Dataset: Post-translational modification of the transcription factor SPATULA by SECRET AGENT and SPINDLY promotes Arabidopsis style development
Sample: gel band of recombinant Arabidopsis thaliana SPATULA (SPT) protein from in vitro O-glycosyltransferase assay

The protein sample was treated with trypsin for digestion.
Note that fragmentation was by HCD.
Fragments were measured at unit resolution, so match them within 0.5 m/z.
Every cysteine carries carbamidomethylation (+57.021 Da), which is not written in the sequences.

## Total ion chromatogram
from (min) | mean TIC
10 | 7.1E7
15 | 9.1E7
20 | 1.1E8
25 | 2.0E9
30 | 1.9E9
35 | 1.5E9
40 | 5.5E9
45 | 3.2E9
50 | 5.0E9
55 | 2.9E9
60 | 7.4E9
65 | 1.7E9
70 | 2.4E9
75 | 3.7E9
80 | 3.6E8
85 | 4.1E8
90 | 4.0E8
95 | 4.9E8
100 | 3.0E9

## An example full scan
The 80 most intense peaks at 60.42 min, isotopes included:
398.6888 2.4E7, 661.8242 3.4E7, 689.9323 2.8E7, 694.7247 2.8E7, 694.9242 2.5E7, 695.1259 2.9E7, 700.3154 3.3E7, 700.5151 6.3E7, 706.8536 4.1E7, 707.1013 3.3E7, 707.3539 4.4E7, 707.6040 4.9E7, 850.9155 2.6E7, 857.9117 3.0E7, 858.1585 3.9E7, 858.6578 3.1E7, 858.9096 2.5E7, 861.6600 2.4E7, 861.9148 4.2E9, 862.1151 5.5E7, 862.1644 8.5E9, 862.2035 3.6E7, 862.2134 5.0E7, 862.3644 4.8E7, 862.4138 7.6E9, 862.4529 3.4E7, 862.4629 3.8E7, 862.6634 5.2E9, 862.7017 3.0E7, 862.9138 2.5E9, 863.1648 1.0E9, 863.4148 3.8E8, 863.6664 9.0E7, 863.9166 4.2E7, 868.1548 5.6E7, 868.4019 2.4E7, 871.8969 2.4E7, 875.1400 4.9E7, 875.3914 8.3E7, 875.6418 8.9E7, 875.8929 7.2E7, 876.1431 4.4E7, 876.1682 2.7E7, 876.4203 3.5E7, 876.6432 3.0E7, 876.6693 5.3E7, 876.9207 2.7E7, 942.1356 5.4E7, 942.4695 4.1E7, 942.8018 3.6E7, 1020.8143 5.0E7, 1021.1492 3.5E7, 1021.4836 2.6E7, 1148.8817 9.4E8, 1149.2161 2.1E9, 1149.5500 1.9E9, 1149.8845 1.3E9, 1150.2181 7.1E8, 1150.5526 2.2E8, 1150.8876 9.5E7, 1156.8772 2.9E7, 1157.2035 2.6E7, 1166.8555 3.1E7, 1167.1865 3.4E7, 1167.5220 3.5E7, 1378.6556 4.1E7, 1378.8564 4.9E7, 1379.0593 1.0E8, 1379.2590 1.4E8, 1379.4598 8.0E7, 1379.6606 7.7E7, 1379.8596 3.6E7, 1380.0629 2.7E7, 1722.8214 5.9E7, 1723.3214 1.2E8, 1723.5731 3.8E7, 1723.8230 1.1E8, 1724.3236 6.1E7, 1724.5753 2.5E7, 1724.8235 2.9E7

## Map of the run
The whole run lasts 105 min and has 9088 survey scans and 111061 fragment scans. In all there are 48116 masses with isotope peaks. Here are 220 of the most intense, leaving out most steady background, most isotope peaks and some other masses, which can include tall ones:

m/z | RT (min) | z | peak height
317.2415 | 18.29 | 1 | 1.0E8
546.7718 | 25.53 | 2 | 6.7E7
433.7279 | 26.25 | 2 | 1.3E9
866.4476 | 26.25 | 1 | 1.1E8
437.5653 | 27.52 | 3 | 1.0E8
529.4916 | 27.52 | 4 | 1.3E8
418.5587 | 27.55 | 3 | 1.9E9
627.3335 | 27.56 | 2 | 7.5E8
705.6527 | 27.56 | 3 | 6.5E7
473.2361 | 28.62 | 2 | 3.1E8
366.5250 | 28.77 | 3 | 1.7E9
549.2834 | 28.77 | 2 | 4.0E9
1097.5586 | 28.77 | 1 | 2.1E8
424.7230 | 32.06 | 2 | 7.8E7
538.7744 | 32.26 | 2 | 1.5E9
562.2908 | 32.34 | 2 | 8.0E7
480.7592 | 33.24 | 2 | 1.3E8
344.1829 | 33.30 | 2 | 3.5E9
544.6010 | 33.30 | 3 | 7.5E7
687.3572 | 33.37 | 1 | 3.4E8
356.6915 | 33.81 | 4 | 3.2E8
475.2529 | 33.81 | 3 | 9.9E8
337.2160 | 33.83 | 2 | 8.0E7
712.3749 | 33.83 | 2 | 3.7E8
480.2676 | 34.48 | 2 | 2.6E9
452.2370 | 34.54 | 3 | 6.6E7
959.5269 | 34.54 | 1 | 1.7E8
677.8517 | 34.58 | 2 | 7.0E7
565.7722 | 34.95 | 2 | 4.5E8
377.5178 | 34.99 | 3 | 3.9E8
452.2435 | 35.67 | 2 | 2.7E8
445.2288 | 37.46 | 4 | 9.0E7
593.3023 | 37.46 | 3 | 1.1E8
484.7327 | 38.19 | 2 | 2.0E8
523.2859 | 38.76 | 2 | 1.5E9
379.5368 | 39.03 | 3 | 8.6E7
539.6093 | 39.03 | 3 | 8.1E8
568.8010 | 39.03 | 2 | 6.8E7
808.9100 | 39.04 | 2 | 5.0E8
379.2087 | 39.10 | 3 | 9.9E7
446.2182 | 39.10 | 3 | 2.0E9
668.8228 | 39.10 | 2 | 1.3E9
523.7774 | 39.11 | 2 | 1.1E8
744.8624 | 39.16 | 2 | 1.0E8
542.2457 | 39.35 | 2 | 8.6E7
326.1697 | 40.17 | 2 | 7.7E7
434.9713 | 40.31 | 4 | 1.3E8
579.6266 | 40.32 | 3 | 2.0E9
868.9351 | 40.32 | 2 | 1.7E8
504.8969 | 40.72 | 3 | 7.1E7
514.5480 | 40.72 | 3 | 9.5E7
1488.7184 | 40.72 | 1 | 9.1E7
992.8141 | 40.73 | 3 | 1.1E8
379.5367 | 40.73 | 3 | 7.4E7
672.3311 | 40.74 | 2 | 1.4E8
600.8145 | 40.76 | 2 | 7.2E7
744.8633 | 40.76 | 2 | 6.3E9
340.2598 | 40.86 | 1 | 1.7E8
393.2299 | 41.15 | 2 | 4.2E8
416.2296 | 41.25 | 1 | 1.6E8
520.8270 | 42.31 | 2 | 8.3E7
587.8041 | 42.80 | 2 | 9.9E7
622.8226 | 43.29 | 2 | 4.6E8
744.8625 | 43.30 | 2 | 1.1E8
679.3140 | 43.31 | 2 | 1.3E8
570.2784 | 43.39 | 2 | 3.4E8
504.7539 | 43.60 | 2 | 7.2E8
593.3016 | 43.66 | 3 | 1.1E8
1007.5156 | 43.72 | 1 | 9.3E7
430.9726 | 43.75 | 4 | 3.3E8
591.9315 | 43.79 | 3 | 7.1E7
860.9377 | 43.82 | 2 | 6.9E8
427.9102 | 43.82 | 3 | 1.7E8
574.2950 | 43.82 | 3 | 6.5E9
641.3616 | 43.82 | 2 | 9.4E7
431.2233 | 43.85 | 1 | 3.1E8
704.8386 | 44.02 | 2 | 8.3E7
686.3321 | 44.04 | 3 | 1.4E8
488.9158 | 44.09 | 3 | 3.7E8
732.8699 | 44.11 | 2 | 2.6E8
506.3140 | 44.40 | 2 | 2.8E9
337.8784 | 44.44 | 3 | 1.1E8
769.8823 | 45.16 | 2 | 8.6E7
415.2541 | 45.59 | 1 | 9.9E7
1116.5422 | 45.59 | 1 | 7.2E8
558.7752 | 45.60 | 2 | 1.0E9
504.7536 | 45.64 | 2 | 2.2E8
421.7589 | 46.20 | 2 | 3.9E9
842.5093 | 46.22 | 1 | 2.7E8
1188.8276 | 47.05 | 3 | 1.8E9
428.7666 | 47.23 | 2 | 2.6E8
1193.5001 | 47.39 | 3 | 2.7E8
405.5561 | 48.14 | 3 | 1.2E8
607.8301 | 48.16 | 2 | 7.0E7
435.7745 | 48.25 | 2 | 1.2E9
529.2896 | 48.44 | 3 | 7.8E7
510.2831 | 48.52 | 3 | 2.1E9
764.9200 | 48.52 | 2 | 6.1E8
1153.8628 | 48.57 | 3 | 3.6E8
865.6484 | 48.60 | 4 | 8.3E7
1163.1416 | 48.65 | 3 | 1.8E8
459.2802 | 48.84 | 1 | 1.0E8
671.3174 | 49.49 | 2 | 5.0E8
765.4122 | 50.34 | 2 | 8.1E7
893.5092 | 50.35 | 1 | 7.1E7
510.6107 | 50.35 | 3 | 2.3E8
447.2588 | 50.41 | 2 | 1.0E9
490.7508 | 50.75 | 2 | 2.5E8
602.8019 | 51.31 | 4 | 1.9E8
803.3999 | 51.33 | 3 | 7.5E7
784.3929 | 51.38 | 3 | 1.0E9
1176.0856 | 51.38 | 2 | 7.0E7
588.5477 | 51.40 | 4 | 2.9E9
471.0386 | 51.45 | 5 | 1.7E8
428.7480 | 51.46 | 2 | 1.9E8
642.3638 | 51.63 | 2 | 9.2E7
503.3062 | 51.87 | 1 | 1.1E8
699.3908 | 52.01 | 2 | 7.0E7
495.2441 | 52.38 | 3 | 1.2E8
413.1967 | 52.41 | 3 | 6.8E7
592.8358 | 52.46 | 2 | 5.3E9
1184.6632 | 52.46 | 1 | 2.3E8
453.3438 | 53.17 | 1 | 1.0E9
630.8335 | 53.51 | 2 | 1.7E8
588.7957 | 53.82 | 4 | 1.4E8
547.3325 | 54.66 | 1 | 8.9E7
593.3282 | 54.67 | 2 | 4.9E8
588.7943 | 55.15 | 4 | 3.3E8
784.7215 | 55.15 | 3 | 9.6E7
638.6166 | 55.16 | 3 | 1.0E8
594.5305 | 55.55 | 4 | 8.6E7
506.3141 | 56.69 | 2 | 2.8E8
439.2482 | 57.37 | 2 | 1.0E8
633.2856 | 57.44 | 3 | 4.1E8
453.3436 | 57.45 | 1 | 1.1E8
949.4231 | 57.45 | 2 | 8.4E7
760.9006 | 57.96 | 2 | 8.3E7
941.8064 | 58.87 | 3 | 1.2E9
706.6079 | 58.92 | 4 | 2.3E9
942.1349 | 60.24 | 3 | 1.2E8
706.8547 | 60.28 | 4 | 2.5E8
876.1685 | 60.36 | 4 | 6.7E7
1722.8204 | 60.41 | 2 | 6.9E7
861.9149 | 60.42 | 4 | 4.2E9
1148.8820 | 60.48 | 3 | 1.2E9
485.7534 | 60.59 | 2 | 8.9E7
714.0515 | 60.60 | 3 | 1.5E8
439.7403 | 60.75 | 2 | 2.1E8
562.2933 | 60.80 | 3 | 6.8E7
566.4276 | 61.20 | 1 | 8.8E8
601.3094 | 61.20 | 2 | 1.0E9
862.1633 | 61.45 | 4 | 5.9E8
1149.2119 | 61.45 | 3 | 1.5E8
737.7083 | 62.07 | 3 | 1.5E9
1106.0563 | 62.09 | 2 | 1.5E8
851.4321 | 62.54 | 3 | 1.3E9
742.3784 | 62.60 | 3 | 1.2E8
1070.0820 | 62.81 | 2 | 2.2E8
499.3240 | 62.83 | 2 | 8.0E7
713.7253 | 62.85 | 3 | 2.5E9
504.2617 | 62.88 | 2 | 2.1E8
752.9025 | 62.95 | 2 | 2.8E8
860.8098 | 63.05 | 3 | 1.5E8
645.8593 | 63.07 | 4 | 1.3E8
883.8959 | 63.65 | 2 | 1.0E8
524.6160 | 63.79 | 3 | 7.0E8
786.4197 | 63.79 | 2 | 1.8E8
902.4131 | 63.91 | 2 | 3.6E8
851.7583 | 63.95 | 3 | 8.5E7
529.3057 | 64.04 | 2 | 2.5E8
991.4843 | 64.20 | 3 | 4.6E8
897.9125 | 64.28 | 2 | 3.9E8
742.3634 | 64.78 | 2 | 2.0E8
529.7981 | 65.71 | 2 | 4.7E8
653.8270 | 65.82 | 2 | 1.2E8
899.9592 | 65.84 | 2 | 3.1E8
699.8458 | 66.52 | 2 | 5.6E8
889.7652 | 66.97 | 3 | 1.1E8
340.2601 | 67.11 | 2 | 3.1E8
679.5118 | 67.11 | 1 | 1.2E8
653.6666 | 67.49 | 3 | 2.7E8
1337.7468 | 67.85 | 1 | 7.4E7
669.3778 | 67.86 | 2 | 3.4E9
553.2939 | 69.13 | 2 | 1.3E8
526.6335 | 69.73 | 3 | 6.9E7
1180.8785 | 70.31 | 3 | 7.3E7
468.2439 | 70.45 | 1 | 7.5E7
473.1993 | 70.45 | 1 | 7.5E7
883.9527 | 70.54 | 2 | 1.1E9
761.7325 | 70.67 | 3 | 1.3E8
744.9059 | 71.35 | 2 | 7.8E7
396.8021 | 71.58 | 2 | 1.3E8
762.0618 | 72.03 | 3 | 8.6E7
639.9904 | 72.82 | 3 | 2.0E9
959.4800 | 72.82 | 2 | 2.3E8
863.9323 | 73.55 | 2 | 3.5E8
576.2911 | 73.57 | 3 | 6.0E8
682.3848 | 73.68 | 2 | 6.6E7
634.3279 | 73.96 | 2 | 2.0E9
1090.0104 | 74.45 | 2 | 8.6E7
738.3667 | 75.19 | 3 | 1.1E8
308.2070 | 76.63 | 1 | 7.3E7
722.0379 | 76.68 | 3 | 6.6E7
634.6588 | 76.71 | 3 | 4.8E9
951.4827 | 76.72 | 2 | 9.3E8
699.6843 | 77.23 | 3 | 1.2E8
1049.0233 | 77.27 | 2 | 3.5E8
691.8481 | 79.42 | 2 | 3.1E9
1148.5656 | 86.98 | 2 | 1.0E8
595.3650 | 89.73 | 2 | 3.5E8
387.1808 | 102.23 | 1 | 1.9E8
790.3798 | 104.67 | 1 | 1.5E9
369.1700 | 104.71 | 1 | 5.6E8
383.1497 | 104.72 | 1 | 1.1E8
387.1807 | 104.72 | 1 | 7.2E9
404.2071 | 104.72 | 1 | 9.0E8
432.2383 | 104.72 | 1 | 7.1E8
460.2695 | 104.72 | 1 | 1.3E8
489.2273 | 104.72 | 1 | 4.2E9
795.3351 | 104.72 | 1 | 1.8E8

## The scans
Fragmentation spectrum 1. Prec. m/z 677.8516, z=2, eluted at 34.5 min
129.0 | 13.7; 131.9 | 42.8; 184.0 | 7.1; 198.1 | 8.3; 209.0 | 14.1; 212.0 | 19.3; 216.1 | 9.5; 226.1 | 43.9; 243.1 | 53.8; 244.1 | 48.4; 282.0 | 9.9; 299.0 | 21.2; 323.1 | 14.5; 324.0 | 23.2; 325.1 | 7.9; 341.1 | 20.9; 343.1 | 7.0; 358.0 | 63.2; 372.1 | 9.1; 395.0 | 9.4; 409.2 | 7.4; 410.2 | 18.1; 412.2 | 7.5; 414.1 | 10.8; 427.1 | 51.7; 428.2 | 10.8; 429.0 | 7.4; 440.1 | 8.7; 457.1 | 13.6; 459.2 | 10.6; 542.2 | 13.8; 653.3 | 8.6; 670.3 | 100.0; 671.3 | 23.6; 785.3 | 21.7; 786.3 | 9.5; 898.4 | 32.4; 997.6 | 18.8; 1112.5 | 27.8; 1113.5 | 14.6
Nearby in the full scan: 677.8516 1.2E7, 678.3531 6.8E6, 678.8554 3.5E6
Best hit: NQDVLDPNSKPK 0.99
Protein: Probable UDP-N-acetylglucosamine--peptide N-acetylglucosaminyltransferase SEC (SEC, Q9M8Y0)
Explained peaks: y6 (670.3), b3 (358.0), b2 (243.1), y2 (244.1), y2-H2O (226.1), y8 (898.4), y10 (1112.5), y6+i (671.3), y7 (785.3), b3-NH3 (341.1), y9 (997.6), y10+i (1113.5), a5 (542.2), y1-H2O (129.0), b4 (457.1), y4 (459.2), y7+i (786.3), y3 (372.1), b4-NH3 (440.1), y6-NH3 (653.3)

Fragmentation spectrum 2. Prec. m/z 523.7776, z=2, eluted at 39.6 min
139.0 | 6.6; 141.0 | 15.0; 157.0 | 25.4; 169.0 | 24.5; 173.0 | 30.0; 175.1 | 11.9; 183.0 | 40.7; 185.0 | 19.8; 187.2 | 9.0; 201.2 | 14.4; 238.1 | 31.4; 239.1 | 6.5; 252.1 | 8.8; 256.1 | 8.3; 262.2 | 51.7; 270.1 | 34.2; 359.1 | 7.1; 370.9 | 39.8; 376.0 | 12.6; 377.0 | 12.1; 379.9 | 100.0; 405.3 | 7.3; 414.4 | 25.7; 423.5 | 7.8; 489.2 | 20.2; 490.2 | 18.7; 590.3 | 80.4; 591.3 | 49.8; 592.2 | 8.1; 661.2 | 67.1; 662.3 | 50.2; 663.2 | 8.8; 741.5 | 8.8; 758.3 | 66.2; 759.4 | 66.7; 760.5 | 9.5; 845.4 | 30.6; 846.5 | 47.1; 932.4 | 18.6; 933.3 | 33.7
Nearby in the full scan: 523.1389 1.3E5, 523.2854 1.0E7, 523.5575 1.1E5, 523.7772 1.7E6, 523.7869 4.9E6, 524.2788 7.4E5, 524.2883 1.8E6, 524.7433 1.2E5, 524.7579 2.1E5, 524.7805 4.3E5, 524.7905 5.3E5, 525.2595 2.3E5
Best hit: LSSPATLN(+0.98)SR 0.95
Protein: Trypsin (P00761, Sus scrofa), a common contaminant
Explained peaks: y7 (759.4), y2 (262.2), y6 (662.3), y5 (591.3), y8 (846.5), b2-H2O (183.0), b3-H2O (270.1), y9 (933.3), a2 (173.0), y1-H2O (157.0), b2 (201.2), y1 (175.1), y7+i (760.5), y7-H2O (741.5), y6+i (663.2), y5+i (592.2), y8^2 (423.5), y3-H2O (359.1)

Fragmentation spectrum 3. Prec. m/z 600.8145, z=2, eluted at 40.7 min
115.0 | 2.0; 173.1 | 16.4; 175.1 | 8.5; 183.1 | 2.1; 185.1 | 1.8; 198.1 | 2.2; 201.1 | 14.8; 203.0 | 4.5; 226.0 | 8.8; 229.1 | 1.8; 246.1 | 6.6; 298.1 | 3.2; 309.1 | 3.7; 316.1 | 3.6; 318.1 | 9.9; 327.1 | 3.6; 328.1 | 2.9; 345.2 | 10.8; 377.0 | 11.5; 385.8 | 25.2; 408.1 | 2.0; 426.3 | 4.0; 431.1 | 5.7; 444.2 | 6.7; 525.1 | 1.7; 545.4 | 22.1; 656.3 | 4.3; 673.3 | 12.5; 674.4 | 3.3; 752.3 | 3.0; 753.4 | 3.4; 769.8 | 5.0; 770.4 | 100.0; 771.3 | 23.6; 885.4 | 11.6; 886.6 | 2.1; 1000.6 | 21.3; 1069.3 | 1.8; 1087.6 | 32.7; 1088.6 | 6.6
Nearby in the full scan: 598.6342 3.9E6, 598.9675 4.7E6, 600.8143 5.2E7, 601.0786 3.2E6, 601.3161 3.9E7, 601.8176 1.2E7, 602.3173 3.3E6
Best hit: ISDDPQTVVAR 0.99
Protein: Transcription factor IND (IND, O81313)
Explained peaks: y7 (770.4), y10 (1087.6), y7^2 (385.8), y7+i (771.3), y5 (545.4), y9 (1000.6), a2 (173.1), b2 (201.1), y6 (673.3), y8 (885.4), y3 (345.2), y1 (175.1), y4 (444.2), y10+i (1088.6), y2 (246.1), b4 (431.1), y4-H2O (426.3), b3 (316.1), y3-H2O (327.1), y7-NH3 (753.4), y6+i (674.4), b3-H2O (298.1), y7-H2O (752.3), y8+i (886.6), b2-H2O (183.1), y2-NH3 (229.1)

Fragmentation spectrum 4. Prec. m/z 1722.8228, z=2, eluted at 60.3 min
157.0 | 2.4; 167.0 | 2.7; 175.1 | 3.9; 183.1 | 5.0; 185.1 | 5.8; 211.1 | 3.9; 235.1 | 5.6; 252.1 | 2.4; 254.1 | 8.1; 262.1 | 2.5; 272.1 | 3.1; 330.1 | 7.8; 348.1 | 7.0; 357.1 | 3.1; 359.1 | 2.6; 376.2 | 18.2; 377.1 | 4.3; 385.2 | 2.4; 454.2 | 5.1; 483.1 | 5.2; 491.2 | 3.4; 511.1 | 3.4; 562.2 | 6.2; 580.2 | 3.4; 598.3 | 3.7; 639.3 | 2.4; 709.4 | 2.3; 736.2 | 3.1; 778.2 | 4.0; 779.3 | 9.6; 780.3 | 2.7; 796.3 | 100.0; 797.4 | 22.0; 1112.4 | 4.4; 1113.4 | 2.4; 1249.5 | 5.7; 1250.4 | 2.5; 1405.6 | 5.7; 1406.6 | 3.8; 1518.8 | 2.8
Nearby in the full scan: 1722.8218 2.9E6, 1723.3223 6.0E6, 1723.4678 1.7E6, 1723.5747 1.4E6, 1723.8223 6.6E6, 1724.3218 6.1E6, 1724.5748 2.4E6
Best hit: SSPLPSYYSPATTTTTASLIGVHGSGDPHADNSR 0.90
Protein: Transcription factor SPATULA (SPT, Q9FUA4)
Explained peaks: y7 (796.3), y7+i (797.4), y3 (376.2), y7-NH3 (779.3), b3-H2O (254.1), y5 (562.2), y12 (1249.5), y14 (1405.6), a5 (454.2), y11 (1112.4), y3+i (377.1), y14+i (1406.6), y4 (491.2), b3 (272.1), a4 (357.1), y15 (1518.8), y7-NH3+i (780.3), y3-NH3 (359.1), y12+i (1250.4), y2 (262.1), y11+i (1113.4), b4 (385.2), b2-H2O (157.0)

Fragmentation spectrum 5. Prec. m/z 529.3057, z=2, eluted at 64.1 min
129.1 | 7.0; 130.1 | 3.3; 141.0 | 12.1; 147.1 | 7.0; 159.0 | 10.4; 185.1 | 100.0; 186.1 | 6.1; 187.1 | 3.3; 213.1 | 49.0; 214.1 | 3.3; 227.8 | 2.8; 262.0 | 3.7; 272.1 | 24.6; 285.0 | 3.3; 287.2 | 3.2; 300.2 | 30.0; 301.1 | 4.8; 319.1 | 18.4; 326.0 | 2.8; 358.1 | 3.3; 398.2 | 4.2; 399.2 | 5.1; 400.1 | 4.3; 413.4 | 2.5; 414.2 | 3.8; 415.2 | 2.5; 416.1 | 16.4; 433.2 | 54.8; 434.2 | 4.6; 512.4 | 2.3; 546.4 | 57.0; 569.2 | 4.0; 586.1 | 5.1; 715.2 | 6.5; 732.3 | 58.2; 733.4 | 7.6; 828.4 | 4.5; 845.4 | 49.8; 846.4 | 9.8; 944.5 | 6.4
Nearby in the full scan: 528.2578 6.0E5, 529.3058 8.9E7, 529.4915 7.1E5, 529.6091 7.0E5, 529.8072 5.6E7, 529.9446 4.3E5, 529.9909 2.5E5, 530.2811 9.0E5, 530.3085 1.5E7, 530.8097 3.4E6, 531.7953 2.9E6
Best hit: LVIWINGDK 0.99
Protein: Maltose/maltodextrin-binding periplasmic protein (malE, P0AEX9, Escherichia coli)
Explained peaks: a2 (185.1), y6 (732.3), y5 (546.4), y4 (433.2), y7 (845.4), b2 (213.1), y3 (319.1), y4-NH3 (416.1), immonium W (159.0), y7+i (846.4), y6+i (733.4), y1 (147.1), y1-H2O (129.1), y6-NH3 (715.2), y8 (944.5), y4+i (434.2), y7-NH3 (828.4), y2 (262.0), b4 (512.4)

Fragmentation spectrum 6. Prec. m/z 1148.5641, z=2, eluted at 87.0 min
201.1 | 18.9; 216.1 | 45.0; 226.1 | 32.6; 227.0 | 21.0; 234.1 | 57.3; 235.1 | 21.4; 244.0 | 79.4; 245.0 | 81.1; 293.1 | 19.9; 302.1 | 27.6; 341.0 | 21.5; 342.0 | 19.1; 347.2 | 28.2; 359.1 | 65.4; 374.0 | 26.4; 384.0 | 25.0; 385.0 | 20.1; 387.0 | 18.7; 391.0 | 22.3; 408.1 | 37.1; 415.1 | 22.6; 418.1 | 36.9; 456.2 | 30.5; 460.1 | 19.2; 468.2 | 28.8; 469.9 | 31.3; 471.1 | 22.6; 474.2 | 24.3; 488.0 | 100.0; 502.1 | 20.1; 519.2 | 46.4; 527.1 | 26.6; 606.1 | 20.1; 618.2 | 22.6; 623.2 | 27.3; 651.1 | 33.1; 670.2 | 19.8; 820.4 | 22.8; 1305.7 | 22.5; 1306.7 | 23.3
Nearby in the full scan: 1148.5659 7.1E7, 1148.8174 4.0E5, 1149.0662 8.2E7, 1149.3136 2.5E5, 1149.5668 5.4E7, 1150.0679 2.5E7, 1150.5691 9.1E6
Best hit: NEDEYVQLSVDLASDVTALSK 0.99
Protein: Probable UDP-N-acetylglucosamine--peptide N-acetylglucosaminyltransferase SPINDLY (SPY, Q96301)
Explained peaks: b4 (488.0), b2 (244.0), b3 (359.1), y2 (234.1), y5 (519.2), a2 (216.1), y4 (418.1), b5 (651.1), b2-H2O (226.1), y3 (347.2), a5 (623.2), y13+i (1306.7), y8 (820.4), y6 (618.2), b4-NH3 (471.1), y13 (1305.7), b3-H2O (341.0), y5-NH3 (502.1), a4 (460.1)

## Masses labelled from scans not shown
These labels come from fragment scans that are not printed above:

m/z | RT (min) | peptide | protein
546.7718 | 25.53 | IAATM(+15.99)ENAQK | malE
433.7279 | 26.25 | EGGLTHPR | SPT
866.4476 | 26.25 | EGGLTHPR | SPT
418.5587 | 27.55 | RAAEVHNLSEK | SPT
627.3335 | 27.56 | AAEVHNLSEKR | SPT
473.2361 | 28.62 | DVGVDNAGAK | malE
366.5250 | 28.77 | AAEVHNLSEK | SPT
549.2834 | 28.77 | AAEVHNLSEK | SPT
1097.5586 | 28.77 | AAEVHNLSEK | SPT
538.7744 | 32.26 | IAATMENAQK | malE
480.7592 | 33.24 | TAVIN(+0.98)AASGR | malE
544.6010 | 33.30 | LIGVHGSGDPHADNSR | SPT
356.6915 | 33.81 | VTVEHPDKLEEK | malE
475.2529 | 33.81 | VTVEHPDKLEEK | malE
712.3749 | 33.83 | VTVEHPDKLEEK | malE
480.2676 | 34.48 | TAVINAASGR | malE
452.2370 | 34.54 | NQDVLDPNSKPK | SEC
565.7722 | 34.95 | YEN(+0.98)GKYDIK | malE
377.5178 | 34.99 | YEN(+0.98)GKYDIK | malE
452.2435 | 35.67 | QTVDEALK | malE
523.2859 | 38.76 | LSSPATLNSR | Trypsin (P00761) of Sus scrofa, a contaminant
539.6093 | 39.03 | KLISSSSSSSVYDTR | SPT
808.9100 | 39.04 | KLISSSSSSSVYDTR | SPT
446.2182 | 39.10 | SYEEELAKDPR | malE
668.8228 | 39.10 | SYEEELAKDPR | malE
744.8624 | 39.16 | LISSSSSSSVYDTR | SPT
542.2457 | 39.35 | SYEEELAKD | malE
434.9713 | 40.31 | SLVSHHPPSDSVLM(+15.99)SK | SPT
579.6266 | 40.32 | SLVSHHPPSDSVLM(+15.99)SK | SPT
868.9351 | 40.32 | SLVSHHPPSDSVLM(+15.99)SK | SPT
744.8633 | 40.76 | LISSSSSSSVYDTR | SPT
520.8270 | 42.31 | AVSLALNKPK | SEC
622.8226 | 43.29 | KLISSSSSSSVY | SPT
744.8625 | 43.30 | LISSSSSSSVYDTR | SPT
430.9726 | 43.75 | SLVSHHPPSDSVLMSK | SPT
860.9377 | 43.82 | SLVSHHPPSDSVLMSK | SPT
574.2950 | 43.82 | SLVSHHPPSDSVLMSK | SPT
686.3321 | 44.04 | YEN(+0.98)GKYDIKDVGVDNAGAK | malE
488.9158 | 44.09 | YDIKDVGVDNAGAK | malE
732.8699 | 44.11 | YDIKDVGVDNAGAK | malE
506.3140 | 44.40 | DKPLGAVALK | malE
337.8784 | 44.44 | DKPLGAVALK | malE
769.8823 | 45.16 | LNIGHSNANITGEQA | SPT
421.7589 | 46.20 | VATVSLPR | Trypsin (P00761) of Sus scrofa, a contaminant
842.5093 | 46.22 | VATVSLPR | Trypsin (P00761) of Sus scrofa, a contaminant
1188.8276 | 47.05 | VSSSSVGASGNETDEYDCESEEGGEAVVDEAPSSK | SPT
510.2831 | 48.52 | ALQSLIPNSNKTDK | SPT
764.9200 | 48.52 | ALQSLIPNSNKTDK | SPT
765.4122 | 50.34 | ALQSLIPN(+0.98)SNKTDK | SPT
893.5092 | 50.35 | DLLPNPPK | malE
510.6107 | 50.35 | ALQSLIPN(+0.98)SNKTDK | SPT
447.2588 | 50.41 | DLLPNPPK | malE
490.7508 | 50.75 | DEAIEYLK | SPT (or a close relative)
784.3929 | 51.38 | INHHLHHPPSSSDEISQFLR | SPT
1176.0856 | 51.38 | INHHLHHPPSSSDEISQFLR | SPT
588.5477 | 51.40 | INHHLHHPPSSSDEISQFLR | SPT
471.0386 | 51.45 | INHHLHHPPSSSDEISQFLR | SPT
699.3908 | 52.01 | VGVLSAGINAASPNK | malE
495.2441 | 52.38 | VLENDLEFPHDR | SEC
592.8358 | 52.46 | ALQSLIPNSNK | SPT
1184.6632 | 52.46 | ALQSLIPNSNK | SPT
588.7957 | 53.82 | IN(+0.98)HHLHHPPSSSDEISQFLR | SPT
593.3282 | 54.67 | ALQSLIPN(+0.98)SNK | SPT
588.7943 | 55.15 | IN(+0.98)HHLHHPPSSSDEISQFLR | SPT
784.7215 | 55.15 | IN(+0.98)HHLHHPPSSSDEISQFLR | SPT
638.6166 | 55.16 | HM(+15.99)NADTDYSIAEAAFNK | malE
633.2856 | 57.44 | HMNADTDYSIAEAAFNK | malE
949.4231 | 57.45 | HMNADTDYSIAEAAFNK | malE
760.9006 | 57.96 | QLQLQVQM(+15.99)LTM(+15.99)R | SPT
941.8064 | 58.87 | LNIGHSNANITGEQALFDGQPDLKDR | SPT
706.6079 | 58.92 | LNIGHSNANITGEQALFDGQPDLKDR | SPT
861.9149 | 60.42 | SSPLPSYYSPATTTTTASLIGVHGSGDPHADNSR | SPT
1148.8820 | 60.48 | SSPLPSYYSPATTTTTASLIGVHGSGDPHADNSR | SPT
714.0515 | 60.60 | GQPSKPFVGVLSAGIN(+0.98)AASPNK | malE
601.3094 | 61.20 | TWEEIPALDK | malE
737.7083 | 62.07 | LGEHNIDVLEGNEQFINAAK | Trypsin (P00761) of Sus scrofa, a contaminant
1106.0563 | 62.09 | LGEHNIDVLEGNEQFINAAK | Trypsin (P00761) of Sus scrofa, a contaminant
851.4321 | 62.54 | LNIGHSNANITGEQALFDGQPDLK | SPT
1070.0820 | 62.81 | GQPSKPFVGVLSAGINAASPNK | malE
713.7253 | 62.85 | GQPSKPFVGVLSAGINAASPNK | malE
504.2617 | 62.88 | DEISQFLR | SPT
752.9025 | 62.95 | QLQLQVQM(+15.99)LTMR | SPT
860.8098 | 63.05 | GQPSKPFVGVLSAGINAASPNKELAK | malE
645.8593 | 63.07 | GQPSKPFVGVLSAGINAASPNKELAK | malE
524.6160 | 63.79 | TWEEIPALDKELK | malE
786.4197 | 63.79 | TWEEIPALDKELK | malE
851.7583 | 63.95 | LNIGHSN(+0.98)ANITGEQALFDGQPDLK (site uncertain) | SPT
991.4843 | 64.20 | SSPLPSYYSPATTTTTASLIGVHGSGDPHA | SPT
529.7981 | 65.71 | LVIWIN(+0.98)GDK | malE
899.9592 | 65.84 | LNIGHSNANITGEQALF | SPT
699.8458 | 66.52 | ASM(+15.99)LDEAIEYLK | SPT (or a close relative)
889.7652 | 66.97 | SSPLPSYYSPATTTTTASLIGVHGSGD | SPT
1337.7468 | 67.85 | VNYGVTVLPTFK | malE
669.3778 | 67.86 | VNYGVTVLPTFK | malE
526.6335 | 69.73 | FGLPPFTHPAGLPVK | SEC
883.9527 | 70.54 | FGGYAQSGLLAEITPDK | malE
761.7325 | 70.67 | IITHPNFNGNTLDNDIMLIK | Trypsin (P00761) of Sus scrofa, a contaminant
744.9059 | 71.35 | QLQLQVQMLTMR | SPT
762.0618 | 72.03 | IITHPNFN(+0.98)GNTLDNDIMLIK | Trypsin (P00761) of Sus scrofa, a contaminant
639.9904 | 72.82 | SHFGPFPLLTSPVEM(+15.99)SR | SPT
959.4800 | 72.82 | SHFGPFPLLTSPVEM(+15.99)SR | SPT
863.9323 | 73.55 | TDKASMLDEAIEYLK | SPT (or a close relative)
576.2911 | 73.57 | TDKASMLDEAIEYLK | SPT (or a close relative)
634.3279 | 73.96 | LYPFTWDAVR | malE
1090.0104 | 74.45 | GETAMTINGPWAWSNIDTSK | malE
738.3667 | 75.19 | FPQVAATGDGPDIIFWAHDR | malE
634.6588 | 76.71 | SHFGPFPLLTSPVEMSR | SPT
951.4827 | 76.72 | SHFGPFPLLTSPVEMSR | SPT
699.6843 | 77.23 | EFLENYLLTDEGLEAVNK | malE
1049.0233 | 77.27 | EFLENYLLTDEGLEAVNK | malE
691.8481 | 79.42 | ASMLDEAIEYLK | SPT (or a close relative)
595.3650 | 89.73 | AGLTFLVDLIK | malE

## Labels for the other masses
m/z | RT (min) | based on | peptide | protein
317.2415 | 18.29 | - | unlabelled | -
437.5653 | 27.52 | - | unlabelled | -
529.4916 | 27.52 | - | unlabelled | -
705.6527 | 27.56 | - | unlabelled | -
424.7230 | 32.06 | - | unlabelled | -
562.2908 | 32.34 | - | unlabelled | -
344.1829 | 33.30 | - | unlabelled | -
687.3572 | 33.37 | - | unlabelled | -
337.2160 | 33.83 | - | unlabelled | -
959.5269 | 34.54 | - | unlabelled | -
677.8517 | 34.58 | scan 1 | NQDVLDPNSKPK | SEC
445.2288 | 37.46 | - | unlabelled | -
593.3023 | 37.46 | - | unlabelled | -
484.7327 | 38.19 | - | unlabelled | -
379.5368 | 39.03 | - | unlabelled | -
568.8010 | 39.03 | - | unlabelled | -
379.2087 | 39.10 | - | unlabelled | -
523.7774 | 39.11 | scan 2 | LSSPATLN(+0.98)SR | Trypsin (P00761) of Sus scrofa, a contaminant
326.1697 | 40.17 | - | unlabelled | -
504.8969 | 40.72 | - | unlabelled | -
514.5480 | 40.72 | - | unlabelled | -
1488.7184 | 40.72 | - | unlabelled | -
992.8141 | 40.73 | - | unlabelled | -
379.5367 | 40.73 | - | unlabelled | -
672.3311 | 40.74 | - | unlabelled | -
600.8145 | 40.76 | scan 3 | ISDDPQTVVAR | IND
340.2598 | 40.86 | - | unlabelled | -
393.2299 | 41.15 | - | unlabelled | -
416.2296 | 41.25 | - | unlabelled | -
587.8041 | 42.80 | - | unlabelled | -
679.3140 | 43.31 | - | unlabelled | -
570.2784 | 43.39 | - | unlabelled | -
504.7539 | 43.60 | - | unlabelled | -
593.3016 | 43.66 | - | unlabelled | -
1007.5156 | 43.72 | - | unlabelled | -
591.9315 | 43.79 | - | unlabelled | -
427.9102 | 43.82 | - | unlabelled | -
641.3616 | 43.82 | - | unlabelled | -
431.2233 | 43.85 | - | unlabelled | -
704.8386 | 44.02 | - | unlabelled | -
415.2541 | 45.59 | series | probably a PEG-type polymer or detergent, in a series with steps of C2H4O | -
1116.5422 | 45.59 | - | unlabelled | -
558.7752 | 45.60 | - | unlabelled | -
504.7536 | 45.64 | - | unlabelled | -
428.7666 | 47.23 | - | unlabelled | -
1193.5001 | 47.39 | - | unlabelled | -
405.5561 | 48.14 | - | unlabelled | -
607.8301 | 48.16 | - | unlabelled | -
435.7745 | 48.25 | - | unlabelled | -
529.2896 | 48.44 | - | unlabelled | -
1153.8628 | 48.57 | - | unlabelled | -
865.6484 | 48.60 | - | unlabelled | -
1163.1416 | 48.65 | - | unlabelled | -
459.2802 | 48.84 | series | probably a PEG-type polymer or detergent, in a series with steps of C2H4O | -
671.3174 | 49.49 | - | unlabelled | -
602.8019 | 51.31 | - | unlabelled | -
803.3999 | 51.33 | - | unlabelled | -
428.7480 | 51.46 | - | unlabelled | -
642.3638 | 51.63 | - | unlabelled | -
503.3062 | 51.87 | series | probably a PEG-type polymer or detergent, in a series with steps of C2H4O | -
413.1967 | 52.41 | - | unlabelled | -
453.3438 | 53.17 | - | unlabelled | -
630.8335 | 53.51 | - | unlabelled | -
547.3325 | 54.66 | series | probably a PEG-type polymer or detergent, in a series with steps of C2H4O | -
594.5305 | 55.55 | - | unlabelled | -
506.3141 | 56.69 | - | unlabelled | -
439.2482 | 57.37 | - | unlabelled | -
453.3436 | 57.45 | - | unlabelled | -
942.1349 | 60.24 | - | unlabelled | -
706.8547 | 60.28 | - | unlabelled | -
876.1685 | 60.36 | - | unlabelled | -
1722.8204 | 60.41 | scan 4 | SSPLPSYYSPATTTTTASLIGVHGSGDPHADNSR | SPT
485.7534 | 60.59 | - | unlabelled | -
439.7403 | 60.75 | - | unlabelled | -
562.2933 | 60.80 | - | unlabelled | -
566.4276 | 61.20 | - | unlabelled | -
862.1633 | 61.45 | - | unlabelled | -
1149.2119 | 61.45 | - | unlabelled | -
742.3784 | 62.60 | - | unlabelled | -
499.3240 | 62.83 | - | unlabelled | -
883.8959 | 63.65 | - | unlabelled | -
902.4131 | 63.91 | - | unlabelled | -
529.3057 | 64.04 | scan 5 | LVIWINGDK | malE
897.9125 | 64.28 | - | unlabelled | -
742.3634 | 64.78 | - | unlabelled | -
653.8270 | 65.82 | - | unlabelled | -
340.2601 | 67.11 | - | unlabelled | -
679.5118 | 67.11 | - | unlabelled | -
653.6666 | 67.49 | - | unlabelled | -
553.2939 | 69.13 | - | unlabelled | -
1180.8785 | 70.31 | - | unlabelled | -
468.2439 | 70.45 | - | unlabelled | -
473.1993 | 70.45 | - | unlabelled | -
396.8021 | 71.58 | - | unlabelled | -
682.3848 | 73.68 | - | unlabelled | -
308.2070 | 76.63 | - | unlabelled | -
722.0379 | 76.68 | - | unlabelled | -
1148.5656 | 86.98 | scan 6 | NEDEYVQLSVDLASDVTALSK | SPY
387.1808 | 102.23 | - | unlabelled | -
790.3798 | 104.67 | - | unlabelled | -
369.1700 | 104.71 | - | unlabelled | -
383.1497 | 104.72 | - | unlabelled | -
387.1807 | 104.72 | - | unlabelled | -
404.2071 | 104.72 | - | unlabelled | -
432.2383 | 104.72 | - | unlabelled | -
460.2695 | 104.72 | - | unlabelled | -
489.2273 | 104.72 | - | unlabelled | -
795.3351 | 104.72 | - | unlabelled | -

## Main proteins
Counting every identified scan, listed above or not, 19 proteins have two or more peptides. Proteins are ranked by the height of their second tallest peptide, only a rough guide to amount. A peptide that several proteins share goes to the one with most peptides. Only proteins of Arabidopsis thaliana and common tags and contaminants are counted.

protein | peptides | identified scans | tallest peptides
Transcription factor SPATULA (SPT, Q9FUA4) | 197 | 3720 | 6.5E9 6.3E9 5.3E9
Maltose/maltodextrin-binding periplasmic protein (malE, P0AEX9, Escherichia coli) | 127 | 1605 | 3.4E9 2.8E9 2.6E9
Trypsin (P00761, Sus scrofa), a common contaminant | 22 | 381 | 3.9E9 1.5E9 1.5E9
Probable UDP-N-acetylglucosamine--peptide N-acetylglucosaminyltransferase SEC (SEC, Q9M8Y0) | 49 | 247 | 1.2E8 8.3E7 7.0E7
Transcription factor IND (IND, O81313) | 17 | 182 | 7.2E7 3.6E7 2.9E7
Keratin, type I cytoskeletal 10 (KRT10, P13645, Homo sapiens), a common contaminant | 25 | 57 | 4.1E7 3.0E7 1.1E7
Probable UDP-N-acetylglucosamine--peptide N-acetylglucosaminyltransferase SPINDLY (SPY, Q96301) | 31 | 303 | 1.0E8 2.9E7 1.3E7
Keratin, type II cytoskeletal 1 (KRT1, P04264, Homo sapiens), a common contaminant | 31 | 60 | 3.8E7 2.0E7 1.7E7
Keratin, type I cytoskeletal 9 (KRT9, P35527, Homo sapiens), a common contaminant | 17 | 35 | 7.9E6 6.6E6 6.1E6
Keratin, type I cytoskeletal 14 (KRT14, P02533, Homo sapiens), a common contaminant | 19 | 29 | 6.3E6 5.1E6 4.5E6
Keratin, type II cytoskeletal 2 epidermal (KRT2, P35908, Homo sapiens), a common contaminant | 20 | 24 | 5.9E6 2.3E6 2.1E6
Transcription factor UNE10 (UNE10, Q8GZ38) | 3 | 14 | 2.3E6 2.1E6 0
Keratin, type II cytoskeletal 5 (KRT5, P13647, Homo sapiens), a common contaminant | 9 | 10 | 1.5E6 1.1E6 5.4E5
Keratin, type I cytoskeletal 16 (KRT16, P08779, Homo sapiens), a common contaminant | 8 | 9 | 1.4E6 9.9E5 6.2E5
Elongation factor Tu, chloroplastic (TUFA, P17745) | 2 | 7 | 4.6E6 9.4E5
Keratin, type II cytoskeletal 6A (KRT6A, P02538, Homo sapiens), a common contaminant | 6 | 6 | 1.8E6 6.8E5 3.9E5
ATP synthase subunit beta, chloroplastic (atpB, P19366) | 3 | 7 | 1.7E6 1.5E5 0
Hornerin (HRNR, Q86YZ3, Homo sapiens), a common contaminant | 3 | 4 | 2.0E5 0 0
Keratin, type I cytoskeletal 17 (KRT17, Q04695, Homo sapiens), a common contaminant | 2 | 2 | 2.9E5 0